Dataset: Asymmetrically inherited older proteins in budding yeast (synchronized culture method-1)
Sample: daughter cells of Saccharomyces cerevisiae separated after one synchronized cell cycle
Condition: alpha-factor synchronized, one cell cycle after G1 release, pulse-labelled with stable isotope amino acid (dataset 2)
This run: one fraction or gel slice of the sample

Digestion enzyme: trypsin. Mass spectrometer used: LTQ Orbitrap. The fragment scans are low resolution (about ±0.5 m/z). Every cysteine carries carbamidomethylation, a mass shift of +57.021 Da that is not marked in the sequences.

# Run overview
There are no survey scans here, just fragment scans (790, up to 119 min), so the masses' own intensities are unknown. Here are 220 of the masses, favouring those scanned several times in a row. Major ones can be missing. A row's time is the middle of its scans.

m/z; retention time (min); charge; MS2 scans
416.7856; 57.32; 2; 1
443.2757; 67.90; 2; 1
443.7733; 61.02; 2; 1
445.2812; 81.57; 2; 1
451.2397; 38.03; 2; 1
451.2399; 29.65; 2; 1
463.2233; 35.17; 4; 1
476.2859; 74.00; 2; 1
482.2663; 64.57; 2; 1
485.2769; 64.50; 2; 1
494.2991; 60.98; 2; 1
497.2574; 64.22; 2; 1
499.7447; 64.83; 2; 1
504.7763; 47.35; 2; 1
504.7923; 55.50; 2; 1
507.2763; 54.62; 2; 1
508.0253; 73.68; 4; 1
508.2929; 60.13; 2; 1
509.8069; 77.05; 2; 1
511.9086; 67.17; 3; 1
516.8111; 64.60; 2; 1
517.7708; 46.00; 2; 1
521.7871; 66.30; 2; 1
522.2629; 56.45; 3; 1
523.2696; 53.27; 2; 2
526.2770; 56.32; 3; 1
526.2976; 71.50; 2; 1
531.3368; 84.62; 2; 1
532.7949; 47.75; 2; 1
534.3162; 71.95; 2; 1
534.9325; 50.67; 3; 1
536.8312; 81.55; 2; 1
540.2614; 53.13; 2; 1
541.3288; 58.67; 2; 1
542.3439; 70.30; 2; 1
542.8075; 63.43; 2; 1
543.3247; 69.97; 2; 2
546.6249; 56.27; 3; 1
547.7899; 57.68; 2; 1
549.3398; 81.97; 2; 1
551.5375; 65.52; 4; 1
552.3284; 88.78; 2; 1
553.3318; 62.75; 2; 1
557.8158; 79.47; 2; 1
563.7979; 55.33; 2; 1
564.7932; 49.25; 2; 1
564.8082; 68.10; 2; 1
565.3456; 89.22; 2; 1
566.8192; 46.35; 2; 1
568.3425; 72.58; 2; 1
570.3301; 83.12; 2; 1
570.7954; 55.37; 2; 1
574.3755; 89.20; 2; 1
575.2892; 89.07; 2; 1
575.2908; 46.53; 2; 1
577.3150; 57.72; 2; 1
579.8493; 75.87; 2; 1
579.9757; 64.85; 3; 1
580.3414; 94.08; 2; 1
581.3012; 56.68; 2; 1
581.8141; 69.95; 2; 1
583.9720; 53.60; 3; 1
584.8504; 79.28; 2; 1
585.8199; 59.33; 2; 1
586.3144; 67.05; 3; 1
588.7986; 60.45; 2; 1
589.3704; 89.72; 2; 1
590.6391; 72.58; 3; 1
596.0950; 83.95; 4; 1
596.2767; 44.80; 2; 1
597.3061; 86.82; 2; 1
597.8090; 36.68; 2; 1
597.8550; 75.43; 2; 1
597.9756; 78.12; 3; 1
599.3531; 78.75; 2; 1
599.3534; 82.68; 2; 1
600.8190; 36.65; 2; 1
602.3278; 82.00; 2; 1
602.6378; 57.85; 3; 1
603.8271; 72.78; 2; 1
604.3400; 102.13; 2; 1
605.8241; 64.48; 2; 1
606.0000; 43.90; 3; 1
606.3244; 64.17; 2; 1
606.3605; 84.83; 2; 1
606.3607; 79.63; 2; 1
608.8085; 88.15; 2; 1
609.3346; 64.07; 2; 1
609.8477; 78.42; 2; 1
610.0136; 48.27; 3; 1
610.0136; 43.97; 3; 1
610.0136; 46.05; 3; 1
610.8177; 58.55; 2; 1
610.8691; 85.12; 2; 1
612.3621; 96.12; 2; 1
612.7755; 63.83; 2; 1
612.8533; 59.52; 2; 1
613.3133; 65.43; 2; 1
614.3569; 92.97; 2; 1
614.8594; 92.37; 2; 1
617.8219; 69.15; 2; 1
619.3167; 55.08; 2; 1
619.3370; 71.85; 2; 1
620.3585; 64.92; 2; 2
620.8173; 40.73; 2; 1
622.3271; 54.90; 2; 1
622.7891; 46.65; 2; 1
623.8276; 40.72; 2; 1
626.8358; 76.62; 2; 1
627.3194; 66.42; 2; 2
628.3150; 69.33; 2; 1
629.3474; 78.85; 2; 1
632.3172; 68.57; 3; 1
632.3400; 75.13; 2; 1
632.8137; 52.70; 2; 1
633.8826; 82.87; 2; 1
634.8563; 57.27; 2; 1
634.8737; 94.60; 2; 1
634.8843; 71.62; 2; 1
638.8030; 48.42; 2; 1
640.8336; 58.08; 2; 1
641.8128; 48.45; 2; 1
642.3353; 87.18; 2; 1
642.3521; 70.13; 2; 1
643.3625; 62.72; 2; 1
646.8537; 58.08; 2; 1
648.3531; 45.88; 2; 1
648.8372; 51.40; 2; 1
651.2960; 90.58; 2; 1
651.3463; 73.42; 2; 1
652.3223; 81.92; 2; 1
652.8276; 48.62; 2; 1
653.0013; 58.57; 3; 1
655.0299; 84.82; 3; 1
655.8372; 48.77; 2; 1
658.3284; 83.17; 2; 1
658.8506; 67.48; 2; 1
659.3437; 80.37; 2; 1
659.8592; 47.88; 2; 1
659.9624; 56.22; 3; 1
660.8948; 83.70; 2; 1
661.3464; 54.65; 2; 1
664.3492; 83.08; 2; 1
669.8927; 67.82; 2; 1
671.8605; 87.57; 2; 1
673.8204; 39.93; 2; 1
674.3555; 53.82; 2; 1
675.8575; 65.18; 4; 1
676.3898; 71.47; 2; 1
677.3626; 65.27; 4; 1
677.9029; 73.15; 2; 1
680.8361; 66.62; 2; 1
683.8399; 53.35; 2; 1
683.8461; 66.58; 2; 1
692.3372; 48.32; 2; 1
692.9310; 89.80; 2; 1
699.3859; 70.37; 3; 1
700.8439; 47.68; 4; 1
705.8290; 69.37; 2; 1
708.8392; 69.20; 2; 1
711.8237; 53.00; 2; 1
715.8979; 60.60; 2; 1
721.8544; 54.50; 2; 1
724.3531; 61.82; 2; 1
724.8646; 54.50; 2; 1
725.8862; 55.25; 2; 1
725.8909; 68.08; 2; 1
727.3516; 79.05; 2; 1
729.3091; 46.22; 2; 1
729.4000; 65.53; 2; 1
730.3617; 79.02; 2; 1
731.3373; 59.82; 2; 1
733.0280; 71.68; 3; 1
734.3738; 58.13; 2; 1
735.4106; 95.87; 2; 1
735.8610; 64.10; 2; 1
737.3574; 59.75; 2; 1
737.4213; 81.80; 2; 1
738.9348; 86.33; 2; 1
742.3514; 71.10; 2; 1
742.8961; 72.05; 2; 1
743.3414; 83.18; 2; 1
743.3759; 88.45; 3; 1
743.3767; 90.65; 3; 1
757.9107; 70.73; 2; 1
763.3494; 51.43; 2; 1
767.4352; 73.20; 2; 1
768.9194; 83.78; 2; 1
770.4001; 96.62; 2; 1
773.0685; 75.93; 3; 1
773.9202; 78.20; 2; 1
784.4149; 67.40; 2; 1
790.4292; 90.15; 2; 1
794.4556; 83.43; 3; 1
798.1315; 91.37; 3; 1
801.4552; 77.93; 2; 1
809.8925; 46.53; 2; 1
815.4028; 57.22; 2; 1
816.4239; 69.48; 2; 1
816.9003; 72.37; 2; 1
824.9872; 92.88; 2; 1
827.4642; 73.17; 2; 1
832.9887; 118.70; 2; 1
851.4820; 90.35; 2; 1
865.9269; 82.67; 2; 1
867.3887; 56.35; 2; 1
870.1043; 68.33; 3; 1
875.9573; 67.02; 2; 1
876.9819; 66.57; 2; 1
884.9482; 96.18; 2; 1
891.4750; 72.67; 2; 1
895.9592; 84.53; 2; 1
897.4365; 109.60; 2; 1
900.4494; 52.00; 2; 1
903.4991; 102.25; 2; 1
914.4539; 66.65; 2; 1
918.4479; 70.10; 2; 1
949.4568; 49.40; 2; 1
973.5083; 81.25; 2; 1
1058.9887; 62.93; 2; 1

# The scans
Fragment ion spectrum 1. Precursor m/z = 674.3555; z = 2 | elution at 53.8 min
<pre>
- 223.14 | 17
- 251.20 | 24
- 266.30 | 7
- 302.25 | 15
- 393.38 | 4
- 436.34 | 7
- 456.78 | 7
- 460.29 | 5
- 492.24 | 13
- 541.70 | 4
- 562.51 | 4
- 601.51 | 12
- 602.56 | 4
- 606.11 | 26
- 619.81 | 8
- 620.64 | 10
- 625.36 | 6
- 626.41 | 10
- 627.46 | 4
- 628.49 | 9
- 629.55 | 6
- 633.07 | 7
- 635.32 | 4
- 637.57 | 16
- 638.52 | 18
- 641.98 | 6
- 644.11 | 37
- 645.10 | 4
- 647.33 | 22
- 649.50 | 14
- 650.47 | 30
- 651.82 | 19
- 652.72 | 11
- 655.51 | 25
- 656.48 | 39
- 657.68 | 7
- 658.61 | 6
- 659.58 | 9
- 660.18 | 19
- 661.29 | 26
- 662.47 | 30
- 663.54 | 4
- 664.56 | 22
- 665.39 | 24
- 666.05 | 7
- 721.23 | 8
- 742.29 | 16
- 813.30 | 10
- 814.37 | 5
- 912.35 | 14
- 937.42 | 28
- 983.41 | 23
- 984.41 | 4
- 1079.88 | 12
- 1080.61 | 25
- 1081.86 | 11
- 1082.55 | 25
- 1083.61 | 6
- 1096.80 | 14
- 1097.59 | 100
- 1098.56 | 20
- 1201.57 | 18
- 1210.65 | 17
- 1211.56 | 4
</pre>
Peptide: HICSEDAVAVLK(+6.02)
Assignment confidence: confident
Runners-up: none
Fragment assignments: 223.14 = a2, 251.20 = b2, 266.30 = y2, 436.34 = y4, 456.78 = b8++, 460.29 = y9-H2O++, 492.24 = b9++, 606.11 = y11++, 665.39 = prec-H2O++, 742.29 = b6, 813.30 = b7, 814.37 = b7 13C, 912.35 = b8, 937.42 = y9, 983.41 = b9, 984.41 = b9 13C, 1082.55 = b10, 1083.61 = b10 13C, 1097.59 = y10, 1098.56 = y10 13C, 1210.65 = y11, 1211.56 = y11 13C

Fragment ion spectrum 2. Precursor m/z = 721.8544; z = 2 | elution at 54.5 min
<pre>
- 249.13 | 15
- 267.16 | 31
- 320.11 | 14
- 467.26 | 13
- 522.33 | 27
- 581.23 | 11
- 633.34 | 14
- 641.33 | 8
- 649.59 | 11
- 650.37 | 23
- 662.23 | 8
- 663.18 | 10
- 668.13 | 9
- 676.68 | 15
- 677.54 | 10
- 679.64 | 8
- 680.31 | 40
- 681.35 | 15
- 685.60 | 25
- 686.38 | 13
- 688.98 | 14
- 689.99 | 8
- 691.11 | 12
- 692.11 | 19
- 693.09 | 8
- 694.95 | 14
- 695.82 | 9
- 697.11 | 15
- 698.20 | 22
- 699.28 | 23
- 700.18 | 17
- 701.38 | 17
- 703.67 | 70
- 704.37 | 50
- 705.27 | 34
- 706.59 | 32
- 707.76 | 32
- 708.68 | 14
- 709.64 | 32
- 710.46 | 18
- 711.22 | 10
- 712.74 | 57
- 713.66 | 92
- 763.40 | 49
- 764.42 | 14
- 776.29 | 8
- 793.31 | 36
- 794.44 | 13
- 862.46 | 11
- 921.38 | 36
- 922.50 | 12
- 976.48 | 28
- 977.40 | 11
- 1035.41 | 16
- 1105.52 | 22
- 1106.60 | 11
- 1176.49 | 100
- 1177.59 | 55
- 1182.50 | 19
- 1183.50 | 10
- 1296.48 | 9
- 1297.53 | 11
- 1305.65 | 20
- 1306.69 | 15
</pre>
Peptide: HEAENVLQNFNK
Assignment confidence: confident
Runners-up: none
Fragment assignments: 249.13 = b2-H2O, 267.16 = b2, 320.11 = b3-H2O, 467.26 = b4, 522.33 = y4, 581.23 = b5, 633.34 = y5-NH3, 650.37 = y5, 662.23 = b6-H2O, 663.18 = b6-NH3, 680.31 = b6, 681.35 = b6 13C, 712.74 = prec-H2O++, 713.66 = prec-NH3++, 763.40 = y6, 764.42 = y6 13C, 776.29 = b7-NH3, 793.31 = b7, 794.44 = b7 13C, 862.46 = y7, 921.38 = b8, 922.50 = b8 13C, 976.48 = y8, 977.40 = y8 13C, 1035.41 = b9, 1105.52 = y9, 1106.60 = y9 13C, 1176.49 = y10, 1177.59 = y10 13C, 1182.50 = b10, 1183.50 = b10 13C, 1296.48 = b11, 1305.65 = y11, 1306.69 = y11 13C

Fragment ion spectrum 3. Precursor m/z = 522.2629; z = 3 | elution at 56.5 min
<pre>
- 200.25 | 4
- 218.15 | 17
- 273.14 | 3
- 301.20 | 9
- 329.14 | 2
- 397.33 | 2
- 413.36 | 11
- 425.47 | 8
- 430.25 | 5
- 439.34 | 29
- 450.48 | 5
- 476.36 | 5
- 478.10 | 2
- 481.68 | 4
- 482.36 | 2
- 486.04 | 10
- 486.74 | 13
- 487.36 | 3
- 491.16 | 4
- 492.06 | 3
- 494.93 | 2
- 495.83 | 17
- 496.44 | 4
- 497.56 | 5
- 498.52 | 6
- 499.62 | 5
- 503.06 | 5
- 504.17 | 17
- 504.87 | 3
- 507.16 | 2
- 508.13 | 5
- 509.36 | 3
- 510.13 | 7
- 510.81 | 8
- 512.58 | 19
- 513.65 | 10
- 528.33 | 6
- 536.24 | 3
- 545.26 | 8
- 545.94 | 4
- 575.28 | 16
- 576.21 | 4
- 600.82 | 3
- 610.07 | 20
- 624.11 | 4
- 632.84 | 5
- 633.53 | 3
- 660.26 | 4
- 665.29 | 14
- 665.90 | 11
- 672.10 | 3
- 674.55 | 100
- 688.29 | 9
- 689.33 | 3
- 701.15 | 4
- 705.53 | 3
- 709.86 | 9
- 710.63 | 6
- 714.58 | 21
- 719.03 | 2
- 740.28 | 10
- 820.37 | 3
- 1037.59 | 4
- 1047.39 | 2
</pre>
Peptide: HYNLPDHLVEEAK
Assignment confidence: confident
Runners-up: none
Fragment assignments: 218.15 = y2, 273.14 = a2, 301.20 = b2, 329.14 = y3-H2O, 413.36 = y7++, 439.34 = b7++, 476.36 = y4, 486.74 = b8-H2O++, 495.83 = b8++, 528.33 = b4, 545.26 = b9++, 575.28 = y5, 576.21 = y5 13C, 610.07 = b10++, 632.84 = y11++, 665.29 = b11-H2O++, 674.55 = b11++, 688.29 = y6, 689.33 = y6 13C, 709.86 = b12++, 714.58 = y12++, 740.28 = b6, 1037.59 = y9

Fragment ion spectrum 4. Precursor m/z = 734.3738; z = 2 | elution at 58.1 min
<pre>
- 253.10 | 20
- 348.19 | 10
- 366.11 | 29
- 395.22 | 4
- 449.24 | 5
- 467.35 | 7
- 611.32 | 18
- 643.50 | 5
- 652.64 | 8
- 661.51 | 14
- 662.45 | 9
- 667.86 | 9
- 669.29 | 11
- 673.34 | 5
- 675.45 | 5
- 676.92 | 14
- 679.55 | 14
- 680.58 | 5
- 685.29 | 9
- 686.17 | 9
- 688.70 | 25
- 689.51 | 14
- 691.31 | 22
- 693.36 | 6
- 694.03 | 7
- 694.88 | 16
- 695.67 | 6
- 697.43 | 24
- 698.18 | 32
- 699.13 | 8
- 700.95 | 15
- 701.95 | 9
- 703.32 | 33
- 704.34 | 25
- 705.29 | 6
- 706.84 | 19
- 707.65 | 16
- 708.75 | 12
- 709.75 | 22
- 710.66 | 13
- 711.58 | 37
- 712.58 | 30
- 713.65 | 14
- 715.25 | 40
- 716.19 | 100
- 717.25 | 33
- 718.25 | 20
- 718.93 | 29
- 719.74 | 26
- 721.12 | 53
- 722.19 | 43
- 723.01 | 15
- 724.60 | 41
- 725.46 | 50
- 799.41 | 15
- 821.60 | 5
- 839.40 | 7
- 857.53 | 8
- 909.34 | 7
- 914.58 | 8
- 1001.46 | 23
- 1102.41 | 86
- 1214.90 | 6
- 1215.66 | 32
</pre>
Peptide: DHITSDSTPLTFK(+6.02)
Assignment confidence: confident
Runners-up: none
Fragment assignments: 253.10 = b2, 348.19 = b3-H2O, 366.11 = b3, 449.24 = b4-H2O, 467.35 = b4, 611.32 = y5, 669.29 = b6, 676.92 = y12++, 725.46 = prec-H2O++, 799.41 = y7, 839.40 = b8-H2O, 914.58 = y8, 1001.46 = y9, 1102.41 = y10, 1215.66 = y11

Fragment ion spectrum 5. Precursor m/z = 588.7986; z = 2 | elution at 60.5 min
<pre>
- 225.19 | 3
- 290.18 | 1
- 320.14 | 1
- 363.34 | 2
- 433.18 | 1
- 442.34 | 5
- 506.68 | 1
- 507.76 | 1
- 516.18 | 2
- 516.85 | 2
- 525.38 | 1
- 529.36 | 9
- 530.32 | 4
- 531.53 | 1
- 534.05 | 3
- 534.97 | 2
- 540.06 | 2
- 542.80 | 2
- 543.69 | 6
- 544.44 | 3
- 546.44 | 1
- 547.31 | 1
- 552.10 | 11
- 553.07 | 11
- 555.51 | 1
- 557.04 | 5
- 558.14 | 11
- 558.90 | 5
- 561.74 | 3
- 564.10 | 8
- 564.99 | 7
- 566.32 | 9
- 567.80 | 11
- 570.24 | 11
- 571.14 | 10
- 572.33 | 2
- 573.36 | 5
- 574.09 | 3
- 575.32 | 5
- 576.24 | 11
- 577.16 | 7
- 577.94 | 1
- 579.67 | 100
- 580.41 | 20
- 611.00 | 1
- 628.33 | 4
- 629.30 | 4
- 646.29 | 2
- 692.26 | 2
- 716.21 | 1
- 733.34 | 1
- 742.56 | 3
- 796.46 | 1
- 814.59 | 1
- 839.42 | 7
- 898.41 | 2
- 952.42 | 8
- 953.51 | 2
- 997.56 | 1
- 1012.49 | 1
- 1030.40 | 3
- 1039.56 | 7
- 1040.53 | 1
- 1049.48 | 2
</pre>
Peptide: HSIFSLETDK
Assignment confidence: confident
Runners-up: none
Fragment assignments: 225.19 = b2, 579.67 = prec-H2O++, 692.26 = y6, 839.42 = y7, 952.42 = y8, 953.51 = y8 13C, 1030.40 = b9, 1039.56 = y9, 1040.53 = y9 13C

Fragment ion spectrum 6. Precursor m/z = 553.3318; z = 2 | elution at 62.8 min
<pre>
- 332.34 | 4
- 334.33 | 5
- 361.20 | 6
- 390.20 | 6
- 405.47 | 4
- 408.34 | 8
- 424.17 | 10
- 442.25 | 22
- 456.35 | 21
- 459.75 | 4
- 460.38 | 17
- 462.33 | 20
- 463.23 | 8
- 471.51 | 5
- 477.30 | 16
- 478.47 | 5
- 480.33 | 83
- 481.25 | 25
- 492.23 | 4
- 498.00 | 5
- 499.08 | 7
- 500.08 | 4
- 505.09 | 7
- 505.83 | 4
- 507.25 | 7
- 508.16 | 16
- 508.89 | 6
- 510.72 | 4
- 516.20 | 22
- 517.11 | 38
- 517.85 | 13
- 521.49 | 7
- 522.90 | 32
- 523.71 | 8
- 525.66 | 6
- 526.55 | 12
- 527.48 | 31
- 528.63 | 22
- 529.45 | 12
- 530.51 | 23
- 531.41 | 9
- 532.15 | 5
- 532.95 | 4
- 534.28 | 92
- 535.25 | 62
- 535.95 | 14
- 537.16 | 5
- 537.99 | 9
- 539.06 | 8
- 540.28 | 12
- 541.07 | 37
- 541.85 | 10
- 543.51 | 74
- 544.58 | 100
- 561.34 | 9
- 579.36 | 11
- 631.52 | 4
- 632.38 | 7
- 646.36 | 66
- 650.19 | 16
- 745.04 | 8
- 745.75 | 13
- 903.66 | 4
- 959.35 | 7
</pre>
Peptide: SDGTVLAPIVK(+6.02)
Assignment confidence: confident
Runners-up: none
Fragment assignments: 361.20 = b4, 424.17 = y8++, 442.25 = b5-H2O, 460.38 = b5, 462.33 = y4, 463.23 = y4 13C, 544.58 = prec-H2O++, 646.36 = y6, 745.75 = y7, 903.66 = y9

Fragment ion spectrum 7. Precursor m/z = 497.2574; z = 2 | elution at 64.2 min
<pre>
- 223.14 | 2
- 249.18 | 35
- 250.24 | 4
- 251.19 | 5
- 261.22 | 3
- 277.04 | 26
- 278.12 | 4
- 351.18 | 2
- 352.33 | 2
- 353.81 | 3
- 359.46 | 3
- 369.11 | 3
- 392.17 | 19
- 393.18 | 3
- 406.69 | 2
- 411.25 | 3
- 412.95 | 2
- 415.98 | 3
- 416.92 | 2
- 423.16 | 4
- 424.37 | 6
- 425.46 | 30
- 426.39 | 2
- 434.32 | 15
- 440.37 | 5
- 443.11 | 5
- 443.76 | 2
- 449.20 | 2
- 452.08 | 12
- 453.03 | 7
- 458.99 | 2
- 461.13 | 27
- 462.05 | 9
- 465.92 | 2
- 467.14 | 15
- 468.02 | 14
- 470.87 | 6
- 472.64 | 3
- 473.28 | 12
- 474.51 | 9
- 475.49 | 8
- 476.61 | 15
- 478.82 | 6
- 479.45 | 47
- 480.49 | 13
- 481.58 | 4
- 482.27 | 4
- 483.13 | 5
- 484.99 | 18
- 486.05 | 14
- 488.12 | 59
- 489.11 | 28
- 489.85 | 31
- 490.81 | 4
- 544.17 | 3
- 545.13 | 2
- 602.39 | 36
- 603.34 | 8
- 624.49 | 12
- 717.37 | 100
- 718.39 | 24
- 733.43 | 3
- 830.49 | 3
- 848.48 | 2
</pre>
Peptide: YLDPLMNK
Assignment confidence: fairly confident
Runners-up: none
Fragment assignments: 249.18 = a2, 261.22 = y2, 277.04 = b2, 392.17 = y3 or b3, 488.12 = prec-H2O++, 602.39 = y5, 603.34 = y5 13C, 717.37 = y6, 718.39 = y6 13C, 733.43 = b6

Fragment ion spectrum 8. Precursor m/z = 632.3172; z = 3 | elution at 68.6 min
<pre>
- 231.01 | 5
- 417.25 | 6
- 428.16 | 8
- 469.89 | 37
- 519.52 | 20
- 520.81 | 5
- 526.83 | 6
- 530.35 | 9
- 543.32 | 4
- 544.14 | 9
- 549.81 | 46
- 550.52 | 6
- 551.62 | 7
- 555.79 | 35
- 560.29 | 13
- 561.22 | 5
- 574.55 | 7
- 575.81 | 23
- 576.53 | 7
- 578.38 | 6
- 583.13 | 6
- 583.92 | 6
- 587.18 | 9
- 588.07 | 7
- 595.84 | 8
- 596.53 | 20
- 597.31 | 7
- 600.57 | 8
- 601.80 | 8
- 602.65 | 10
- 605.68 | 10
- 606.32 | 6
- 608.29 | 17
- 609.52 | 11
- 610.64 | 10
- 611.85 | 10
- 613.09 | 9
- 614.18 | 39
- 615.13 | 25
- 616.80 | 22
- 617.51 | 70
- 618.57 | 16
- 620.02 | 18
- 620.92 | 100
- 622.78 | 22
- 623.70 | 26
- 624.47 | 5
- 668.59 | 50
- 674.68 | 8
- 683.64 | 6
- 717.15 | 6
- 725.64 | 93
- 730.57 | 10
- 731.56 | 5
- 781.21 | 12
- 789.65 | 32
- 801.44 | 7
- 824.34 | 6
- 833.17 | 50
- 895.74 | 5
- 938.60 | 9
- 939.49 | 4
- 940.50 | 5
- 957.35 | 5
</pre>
Peptide: DDSQNANLVHAISLQNR
Assignment confidence: confident
Runners-up: none
Fragment assignments: 417.25 = y3, 428.16 = b4-H2O, 469.89 = y8++, 519.52 = y9++, 530.35 = y4, 543.32 = b5-NH3, 555.79 = y15+++, 560.29 = b5, 561.22 = b5 13C, 575.81 = y10++, 617.51 = y5, 618.57 = y5 13C, 668.59 = y12++, 683.64 = b13++, 725.64 = y13++, 730.57 = y6, 731.56 = y6 13C, 789.65 = y14++, 801.44 = y7, 833.17 = y15++, 938.60 = y8

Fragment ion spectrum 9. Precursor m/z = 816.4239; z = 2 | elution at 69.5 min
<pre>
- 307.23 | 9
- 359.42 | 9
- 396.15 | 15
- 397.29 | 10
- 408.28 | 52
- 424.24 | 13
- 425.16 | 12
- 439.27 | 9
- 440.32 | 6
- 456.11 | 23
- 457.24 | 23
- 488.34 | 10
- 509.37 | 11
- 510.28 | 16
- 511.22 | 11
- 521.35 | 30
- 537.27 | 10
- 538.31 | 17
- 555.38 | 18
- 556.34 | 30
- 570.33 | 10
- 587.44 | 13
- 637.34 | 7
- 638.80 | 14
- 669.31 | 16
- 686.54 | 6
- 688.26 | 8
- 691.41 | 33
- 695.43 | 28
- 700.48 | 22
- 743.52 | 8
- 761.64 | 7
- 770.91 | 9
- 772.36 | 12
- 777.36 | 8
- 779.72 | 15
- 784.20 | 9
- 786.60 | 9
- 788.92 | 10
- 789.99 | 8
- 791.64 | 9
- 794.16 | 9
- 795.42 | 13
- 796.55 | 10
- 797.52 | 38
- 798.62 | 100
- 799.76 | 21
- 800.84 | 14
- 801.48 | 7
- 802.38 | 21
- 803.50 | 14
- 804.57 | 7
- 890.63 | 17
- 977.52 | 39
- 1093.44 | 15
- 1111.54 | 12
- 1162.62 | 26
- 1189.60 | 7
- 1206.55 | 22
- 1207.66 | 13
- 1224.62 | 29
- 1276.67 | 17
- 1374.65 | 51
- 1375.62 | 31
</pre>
Peptide: ELLNGQSAQGLITCK
Assignment confidence: confident
Runners-up: none
Fragment assignments: 307.23 = y2, 408.28 = y3, 509.37 = b5-H2O, 510.28 = b5-NH3, 521.35 = y4, 637.34 = b6-H2O, 638.80 = y12++, 686.54 = y13-H2O++, 691.41 = y6, 695.43 = y13++, 795.42 = b8-H2O, 801.48 = y7-H2O, 890.63 = y8, 977.52 = y9, 1111.54 = b11, 1162.62 = y11, 1224.62 = b12, 1276.67 = y12

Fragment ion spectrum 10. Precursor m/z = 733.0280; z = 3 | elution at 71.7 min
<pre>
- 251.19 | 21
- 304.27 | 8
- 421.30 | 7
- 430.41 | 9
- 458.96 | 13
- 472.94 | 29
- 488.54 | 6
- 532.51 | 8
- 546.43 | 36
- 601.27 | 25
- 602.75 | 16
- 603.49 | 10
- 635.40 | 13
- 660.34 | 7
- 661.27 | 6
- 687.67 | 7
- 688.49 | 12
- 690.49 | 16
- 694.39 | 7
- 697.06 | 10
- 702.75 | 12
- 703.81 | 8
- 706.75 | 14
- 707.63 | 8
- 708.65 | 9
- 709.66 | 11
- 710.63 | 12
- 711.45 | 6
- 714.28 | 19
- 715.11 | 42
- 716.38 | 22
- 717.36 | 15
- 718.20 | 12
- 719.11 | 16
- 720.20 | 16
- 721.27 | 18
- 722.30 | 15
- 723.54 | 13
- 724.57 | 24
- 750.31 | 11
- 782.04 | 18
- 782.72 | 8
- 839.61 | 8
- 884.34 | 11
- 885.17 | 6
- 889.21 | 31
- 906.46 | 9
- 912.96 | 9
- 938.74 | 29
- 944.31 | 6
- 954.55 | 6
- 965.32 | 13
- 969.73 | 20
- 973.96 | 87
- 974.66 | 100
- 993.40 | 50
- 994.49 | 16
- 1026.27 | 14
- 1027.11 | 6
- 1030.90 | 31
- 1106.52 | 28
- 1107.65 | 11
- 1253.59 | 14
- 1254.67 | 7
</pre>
Peptide: HLAVVDDGHFISCSNDGLIK
Assignment confidence: confident
Runners-up: none
Fragment assignments: 251.19 = b2, 421.30 = b4, 430.41 = y4, 472.94 = b9++, 546.43 = b10++, 602.75 = b11++, 635.40 = b6, 724.57 = y13++, 750.31 = b7, 782.04 = y14++, 839.61 = y15++, 884.34 = b16++, 889.21 = y16++, 906.46 = y8, 912.96 = b17++, 938.74 = y17++, 944.31 = b9, 969.73 = b18++, 973.96 = y18++, 993.40 = y9, 994.49 = y9 13C, 1026.27 = b19++, 1030.90 = y19++, 1106.52 = y10, 1107.65 = y10 13C, 1253.59 = y11, 1254.67 = y11 13C

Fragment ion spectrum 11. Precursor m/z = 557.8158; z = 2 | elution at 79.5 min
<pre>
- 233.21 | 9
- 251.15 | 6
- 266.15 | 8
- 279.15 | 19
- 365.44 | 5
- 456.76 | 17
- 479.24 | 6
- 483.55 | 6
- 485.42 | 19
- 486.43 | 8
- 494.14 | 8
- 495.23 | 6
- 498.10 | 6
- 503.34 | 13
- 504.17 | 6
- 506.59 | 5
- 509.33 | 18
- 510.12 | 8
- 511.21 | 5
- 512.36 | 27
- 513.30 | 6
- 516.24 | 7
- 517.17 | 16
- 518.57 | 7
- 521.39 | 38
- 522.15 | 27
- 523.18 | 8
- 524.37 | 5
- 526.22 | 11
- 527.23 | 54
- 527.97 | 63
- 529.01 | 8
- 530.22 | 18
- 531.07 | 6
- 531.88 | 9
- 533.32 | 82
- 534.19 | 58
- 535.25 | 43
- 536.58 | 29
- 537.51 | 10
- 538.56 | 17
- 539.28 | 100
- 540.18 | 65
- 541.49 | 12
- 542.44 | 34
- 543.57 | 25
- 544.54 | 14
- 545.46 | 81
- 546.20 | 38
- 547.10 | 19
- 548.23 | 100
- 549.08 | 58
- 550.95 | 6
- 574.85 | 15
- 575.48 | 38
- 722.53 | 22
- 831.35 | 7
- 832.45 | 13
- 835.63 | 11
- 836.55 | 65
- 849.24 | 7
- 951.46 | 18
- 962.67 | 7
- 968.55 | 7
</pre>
Peptide: YDNFPIVLK(+6.02)
Assignment confidence: confident
Runners-up: none
Fragment assignments: 251.15 = a2, 266.15 = y2, 279.15 = b2, 365.44 = y3, 575.48 = y5, 722.53 = y6, 831.35 = b7-H2O, 832.45 = b7-NH3, 836.55 = y7, 951.46 = y8, 962.67 = b8

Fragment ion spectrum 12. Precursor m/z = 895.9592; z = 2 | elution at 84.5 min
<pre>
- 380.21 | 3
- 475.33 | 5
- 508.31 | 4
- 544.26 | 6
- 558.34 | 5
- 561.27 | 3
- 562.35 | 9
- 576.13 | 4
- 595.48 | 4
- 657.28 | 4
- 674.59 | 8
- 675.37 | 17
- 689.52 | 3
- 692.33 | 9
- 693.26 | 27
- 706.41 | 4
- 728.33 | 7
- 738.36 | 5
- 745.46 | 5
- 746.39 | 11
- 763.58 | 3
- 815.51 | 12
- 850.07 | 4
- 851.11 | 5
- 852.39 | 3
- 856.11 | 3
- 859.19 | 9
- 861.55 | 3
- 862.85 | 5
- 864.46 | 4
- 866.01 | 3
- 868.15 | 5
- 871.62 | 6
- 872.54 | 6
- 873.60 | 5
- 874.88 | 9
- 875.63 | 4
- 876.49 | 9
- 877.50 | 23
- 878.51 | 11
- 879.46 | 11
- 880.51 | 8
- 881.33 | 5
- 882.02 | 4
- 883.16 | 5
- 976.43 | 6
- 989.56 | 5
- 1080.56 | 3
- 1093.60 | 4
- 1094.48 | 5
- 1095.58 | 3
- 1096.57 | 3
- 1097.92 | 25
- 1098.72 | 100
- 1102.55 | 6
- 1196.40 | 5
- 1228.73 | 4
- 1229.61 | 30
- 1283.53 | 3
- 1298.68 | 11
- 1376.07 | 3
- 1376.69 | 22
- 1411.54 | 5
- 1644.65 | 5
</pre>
Peptide: TDVVFMPVSGYSGANLK(+6.02)
Assignment confidence: confident
Runners-up: none
Fragment assignments: 380.21 = y3, 508.31 = y5, 544.26 = b5-H2O, 562.35 = b5, 595.48 = y6, 675.37 = b6-H2O, 693.26 = b6, 738.36 = y14++, 815.51 = y8, 976.43 = b9, 1080.56 = y11-H2O, 1098.72 = y11, 1196.40 = b11, 1229.61 = y12, 1283.53 = b12, 1376.69 = y13, 1411.54 = b14

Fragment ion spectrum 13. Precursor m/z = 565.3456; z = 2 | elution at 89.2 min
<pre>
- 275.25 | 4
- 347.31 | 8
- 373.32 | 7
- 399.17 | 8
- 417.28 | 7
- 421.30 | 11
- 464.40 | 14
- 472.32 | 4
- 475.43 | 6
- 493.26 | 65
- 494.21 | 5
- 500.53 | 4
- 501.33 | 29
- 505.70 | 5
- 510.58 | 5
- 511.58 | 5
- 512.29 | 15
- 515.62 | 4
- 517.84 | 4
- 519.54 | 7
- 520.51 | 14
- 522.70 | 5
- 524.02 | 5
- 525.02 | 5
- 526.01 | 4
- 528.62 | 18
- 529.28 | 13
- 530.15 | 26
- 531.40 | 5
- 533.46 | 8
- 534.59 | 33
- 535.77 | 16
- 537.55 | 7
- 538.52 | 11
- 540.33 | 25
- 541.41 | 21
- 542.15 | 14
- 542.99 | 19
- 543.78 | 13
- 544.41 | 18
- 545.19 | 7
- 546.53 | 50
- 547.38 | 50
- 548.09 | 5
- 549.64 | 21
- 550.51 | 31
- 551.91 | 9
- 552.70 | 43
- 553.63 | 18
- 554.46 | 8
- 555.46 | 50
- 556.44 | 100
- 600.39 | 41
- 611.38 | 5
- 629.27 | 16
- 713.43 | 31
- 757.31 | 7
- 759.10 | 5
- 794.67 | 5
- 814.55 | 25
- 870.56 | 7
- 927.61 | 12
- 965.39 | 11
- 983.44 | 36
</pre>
Peptide: SDLTLVQILK
Assignment confidence: confident
Runners-up: none
Fragment assignments: 373.32 = y3, 399.17 = b4-H2O, 417.28 = b4, 464.40 = y8++, 501.33 = y4, 512.29 = b5-H2O, 530.15 = b5, 556.44 = prec-H2O++, 600.39 = y5, 611.38 = b6-H2O, 629.27 = b6, 713.43 = y6, 757.31 = b7, 814.55 = y7, 870.56 = b8, 927.61 = y8, 983.44 = b9

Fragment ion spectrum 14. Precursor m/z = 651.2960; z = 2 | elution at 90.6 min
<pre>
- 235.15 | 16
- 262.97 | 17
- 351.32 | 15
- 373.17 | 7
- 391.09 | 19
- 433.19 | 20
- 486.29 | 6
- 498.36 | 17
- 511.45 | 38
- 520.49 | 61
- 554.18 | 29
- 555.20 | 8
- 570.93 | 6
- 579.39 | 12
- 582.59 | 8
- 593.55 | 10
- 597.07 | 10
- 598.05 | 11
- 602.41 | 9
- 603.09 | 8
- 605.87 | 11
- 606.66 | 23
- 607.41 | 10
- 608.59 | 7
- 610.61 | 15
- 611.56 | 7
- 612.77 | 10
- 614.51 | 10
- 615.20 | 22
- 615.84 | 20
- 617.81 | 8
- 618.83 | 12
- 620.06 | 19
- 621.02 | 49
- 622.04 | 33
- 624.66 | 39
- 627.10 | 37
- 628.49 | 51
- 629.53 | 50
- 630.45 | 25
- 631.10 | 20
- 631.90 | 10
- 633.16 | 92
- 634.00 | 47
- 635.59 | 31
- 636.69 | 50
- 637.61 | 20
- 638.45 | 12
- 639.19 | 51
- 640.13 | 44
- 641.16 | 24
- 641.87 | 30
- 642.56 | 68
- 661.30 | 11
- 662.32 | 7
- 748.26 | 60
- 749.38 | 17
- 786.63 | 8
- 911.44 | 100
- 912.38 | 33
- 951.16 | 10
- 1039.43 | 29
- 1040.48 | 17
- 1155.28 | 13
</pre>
Peptide: DFQYSYFGFK
Assignment confidence: confident
Runners-up: none
Fragment assignments: 235.15 = a2, 262.97 = b2, 373.17 = b3-H2O, 391.09 = b3, 498.36 = y4, 520.49 = y8++, 554.18 = b4, 555.20 = b4 13C, 642.56 = prec-H2O++, 661.30 = y5, 748.26 = y6, 749.38 = y6 13C, 911.44 = y7, 912.38 = y7 13C, 1039.43 = y8, 1040.48 = y8 13C

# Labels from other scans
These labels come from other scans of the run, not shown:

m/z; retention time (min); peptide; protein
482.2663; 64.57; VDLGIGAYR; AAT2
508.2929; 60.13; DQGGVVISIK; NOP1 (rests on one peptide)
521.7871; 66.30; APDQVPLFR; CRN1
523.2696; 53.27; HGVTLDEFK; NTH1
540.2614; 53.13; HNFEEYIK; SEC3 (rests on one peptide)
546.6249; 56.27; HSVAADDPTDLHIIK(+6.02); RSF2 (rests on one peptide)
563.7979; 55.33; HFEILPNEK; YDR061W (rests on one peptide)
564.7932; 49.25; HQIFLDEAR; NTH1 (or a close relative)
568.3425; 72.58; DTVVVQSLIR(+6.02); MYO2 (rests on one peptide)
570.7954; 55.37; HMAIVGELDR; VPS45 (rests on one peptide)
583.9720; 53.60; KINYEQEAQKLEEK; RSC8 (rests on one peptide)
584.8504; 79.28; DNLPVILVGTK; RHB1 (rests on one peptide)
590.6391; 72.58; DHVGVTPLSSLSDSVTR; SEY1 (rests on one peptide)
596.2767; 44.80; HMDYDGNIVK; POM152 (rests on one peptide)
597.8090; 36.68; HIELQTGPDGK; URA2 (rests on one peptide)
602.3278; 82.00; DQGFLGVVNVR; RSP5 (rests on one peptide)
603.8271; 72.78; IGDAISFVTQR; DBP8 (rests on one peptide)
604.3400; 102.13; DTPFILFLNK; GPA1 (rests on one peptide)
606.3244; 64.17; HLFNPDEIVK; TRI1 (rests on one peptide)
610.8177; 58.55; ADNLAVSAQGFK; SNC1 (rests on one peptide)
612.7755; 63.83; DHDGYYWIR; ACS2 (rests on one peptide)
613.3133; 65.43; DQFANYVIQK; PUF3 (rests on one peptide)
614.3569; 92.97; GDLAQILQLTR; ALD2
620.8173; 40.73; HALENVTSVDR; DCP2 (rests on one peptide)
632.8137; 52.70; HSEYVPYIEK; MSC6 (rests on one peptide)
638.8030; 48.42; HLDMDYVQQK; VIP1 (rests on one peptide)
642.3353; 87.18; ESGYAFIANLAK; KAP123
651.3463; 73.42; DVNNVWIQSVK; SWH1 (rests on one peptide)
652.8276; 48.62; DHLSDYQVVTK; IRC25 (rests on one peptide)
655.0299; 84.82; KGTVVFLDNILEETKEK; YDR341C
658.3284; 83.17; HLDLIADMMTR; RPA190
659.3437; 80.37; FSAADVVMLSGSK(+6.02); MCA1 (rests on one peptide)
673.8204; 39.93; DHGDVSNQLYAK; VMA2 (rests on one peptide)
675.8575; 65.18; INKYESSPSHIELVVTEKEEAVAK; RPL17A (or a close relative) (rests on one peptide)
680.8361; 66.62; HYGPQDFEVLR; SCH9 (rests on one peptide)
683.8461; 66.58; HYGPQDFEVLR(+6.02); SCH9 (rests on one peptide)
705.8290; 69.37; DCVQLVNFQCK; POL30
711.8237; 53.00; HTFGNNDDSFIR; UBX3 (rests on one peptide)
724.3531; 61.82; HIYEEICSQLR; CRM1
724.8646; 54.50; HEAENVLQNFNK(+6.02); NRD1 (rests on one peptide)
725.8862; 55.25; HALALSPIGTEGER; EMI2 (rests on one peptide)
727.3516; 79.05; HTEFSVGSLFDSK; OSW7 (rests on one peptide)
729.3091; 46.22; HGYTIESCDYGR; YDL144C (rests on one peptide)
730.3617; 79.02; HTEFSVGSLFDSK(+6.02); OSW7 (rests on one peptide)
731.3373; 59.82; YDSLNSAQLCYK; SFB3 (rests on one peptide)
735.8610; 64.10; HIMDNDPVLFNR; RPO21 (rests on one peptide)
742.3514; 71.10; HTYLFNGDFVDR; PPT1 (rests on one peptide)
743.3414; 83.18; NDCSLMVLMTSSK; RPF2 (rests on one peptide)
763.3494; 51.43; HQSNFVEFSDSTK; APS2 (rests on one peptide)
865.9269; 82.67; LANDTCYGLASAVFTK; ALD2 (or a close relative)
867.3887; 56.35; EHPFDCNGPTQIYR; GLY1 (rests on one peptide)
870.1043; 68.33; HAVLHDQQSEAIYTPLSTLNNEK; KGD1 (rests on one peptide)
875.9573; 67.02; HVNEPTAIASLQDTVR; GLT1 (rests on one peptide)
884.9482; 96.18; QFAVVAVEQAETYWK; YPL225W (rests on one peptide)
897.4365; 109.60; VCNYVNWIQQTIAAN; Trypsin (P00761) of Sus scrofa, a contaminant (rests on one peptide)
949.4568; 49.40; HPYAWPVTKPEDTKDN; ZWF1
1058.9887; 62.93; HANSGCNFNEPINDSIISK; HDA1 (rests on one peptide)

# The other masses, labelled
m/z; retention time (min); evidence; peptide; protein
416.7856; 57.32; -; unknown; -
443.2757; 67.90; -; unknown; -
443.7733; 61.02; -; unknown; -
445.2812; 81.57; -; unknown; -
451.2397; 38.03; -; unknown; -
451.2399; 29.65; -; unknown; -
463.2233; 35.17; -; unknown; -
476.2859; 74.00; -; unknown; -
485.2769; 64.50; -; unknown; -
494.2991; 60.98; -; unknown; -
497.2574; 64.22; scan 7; YLDPLMNK; KAP123
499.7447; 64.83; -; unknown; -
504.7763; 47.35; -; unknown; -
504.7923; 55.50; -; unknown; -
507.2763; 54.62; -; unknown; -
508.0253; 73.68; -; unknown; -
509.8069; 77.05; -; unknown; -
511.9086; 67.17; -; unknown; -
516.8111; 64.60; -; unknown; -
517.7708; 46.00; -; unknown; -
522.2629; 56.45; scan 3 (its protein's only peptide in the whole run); HYNLPDHLVEEAK; SCT1 (rests on one peptide)
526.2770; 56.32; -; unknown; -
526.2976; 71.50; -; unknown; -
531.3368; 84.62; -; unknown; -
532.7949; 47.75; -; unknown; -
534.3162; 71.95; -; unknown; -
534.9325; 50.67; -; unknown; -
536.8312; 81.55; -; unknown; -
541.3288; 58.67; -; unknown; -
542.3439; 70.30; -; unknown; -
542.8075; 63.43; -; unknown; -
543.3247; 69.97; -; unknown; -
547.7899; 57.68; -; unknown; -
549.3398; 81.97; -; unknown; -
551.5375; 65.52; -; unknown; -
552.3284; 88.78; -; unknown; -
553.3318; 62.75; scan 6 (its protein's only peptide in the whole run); SDGTVLAPIVK(+6.02); TY1B-GR3 (or a close relative) (rests on one peptide)
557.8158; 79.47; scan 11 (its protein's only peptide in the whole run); YDNFPIVLK(+6.02); YPS1 (rests on one peptide)
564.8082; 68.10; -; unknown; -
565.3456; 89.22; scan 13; SDLTLVQILK; CRM1
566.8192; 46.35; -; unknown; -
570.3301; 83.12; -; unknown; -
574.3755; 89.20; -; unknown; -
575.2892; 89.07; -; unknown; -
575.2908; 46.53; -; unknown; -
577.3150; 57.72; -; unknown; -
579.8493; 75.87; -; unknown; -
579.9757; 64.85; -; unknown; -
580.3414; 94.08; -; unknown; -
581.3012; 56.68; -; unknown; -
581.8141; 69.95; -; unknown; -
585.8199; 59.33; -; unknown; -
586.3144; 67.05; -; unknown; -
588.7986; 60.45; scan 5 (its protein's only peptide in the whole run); HSIFSLETDK; YJU3 (rests on one peptide)
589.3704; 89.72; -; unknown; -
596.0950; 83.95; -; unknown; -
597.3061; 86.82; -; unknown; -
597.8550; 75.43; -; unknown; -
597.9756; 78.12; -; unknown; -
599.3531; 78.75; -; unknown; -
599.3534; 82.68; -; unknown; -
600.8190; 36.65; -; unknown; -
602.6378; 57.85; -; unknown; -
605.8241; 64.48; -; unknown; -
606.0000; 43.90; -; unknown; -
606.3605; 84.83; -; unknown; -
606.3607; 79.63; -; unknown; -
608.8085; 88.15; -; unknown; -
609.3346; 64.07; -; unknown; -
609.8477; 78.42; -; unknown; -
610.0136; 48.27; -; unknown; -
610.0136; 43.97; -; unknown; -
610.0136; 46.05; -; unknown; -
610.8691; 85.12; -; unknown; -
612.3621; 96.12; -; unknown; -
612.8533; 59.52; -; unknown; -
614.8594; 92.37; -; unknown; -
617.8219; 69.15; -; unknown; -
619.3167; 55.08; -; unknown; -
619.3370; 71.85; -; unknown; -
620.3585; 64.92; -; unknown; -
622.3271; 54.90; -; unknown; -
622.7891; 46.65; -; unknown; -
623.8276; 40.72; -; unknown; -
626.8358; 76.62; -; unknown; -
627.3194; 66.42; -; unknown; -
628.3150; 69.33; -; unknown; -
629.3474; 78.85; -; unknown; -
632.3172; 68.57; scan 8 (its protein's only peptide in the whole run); DDSQNANLVHAISLQNR; NVJ2 (rests on one peptide)
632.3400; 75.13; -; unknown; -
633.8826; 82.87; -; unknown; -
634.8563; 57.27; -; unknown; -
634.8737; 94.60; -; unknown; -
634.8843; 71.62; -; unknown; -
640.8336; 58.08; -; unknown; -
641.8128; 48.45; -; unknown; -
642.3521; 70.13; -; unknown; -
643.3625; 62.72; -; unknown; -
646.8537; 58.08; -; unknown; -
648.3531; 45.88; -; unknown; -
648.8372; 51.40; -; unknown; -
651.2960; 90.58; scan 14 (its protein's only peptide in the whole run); DFQYSYFGFK; RNR1 (rests on one peptide)
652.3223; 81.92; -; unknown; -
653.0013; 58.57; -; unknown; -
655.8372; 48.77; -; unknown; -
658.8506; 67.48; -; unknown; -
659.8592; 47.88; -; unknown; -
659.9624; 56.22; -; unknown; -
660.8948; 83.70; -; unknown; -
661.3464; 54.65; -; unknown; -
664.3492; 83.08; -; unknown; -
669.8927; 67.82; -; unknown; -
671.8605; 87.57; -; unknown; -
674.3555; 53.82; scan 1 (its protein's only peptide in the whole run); HICSEDAVAVLK(+6.02); CTM1 (rests on one peptide)
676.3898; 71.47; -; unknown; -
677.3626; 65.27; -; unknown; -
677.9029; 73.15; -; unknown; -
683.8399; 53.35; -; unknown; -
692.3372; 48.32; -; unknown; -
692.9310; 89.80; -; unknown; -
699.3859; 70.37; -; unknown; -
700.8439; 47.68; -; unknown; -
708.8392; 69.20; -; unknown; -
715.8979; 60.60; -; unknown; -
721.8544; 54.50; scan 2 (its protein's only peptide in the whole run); HEAENVLQNFNK; NRD1 (rests on one peptide)
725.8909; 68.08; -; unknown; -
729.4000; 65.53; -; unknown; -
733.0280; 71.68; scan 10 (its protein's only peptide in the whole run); HLAVVDDGHFISCSNDGLIK; DOA1 (rests on one peptide)
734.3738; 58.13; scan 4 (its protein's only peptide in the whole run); DHITSDSTPLTFK(+6.02); NUP159 (rests on one peptide)
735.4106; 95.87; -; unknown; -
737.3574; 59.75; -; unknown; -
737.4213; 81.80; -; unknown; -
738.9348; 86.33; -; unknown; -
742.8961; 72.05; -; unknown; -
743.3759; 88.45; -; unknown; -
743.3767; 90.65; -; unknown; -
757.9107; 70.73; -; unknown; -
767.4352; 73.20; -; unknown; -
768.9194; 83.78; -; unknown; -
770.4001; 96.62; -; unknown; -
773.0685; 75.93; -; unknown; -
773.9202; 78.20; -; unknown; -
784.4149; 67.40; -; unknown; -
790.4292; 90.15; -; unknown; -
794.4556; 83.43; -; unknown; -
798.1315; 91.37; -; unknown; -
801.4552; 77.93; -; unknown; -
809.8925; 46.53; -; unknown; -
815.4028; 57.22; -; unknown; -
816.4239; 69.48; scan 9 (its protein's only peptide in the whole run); ELLNGQSAQGLITCK; GPD1 (rests on one peptide)
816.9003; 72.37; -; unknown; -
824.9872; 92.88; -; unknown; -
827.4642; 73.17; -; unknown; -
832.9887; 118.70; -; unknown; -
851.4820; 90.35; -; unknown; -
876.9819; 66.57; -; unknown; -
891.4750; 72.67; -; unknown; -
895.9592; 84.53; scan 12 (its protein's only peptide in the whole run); TDVVFMPVSGYSGANLK(+6.02); SUP35 (rests on one peptide)
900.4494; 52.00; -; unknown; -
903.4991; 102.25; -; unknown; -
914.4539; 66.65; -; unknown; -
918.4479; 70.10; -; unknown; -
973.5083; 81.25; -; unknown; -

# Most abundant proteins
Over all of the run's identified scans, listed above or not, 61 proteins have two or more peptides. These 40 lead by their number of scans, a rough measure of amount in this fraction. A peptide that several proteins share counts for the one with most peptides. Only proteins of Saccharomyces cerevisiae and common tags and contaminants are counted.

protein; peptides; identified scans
Heat shock protein SSA2 (SSA2, P10592); 4; 10
Phosphoglycerate kinase (PGK1, P00560); 4; 9
Elongation factor 2 (EFT1, P32324); 5; 7
Pyruvate decarboxylase isozyme 1 (PDC1, P06169); 3; 6
Glucose-6-phosphate 1-dehydrogenase (ZWF1, P11412); 4; 5
ATP-dependent 6-phosphofructokinase subunit alpha (PFK1, P16861); 4; 4
Importin subunit beta-4 (KAP123, P40069); 3; 4
Pyruvate kinase 1 (CDC19, P00549); 3; 4
Glyceraldehyde-3-phosphate dehydrogenase 2 (TDH2, P00358) (or a close relative); 3; 4
ATP-dependent molecular chaperone HSP82 (HSP82, P02829) (or a close relative); 3; 4
3-isopropylmalate dehydratase (LEU1, P07264); 2; 4
ATP synthase subunit alpha, mitochondrial (ATP1, P07251); 2; 4
Fatty acid synthase subunit alpha (FAS2, P19097); 3; 3
S-adenosylmethionine synthase 2 (SAM2, P19358); 3; 3
Arginine--tRNA ligase, cytoplasmic (YDR341C, Q05506); 3; 3
Small COPII coat GTPase SAR1 (SAR1, P20606); 3; 3
Alcohol dehydrogenase 1 (ADH1, P00330); 3; 3
Peptidyl-prolyl cis-trans isomerase (CPR1, P14832); 3; 3
ATP-dependent RNA helicase DED1 (DED1, P06634); 3; 3
Adenosylhomocysteinase (SAH1, P39954); 3; 3
Enolase 2 (ENO2, P00925); 3; 3
Ketol-acid reductoisomerase, mitochondrial (ILV5, P06168); 3; 3
V-type proton ATPase catalytic subunit A (VMA1, P17255); 3; 3
ATP synthase subunit 5, mitochondrial (ATP5, P09457); 2; 3
Ras-like protein 2 (RAS2, P01120); 2; 3
Cytosolic neutral trehalase (NTH1, P32356); 2; 3
Hexokinase-2 (HXK2, P04807); 2; 3
Proliferating cell nuclear antigen (POL30, P15873); 2; 3
Exportin-1 (CRM1, P30822); 2; 3
Glucose-6-phosphate isomerase (PGI1, P12709); 2; 3
Elongation factor 1-alpha (TEF1, P02994); 2; 2
DNA-directed RNA polymerase I subunit RPA190 (RPA190, P10964); 2; 2
Spermidine synthase SPE3 (SPE3, Q12074); 2; 2
Peroxiredoxin AHP1 (AHP1, P38013); 2; 2
Endoplasmic reticulum chaperone BiP (KAR2, P16474); 2; 2
Histidine--tRNA ligase, mitochondrial (HTS1, P07263); 2; 2
Chorismate synthase ARO2 (ARO2, P28777); 2; 2
ATP-dependent 6-phosphofructokinase subunit beta (PFK2, P16862); 2; 2
Aspartate aminotransferase, cytoplasmic (AAT2, P23542); 2; 2
Elongation factor 3A (YEF3, P16521); 2; 2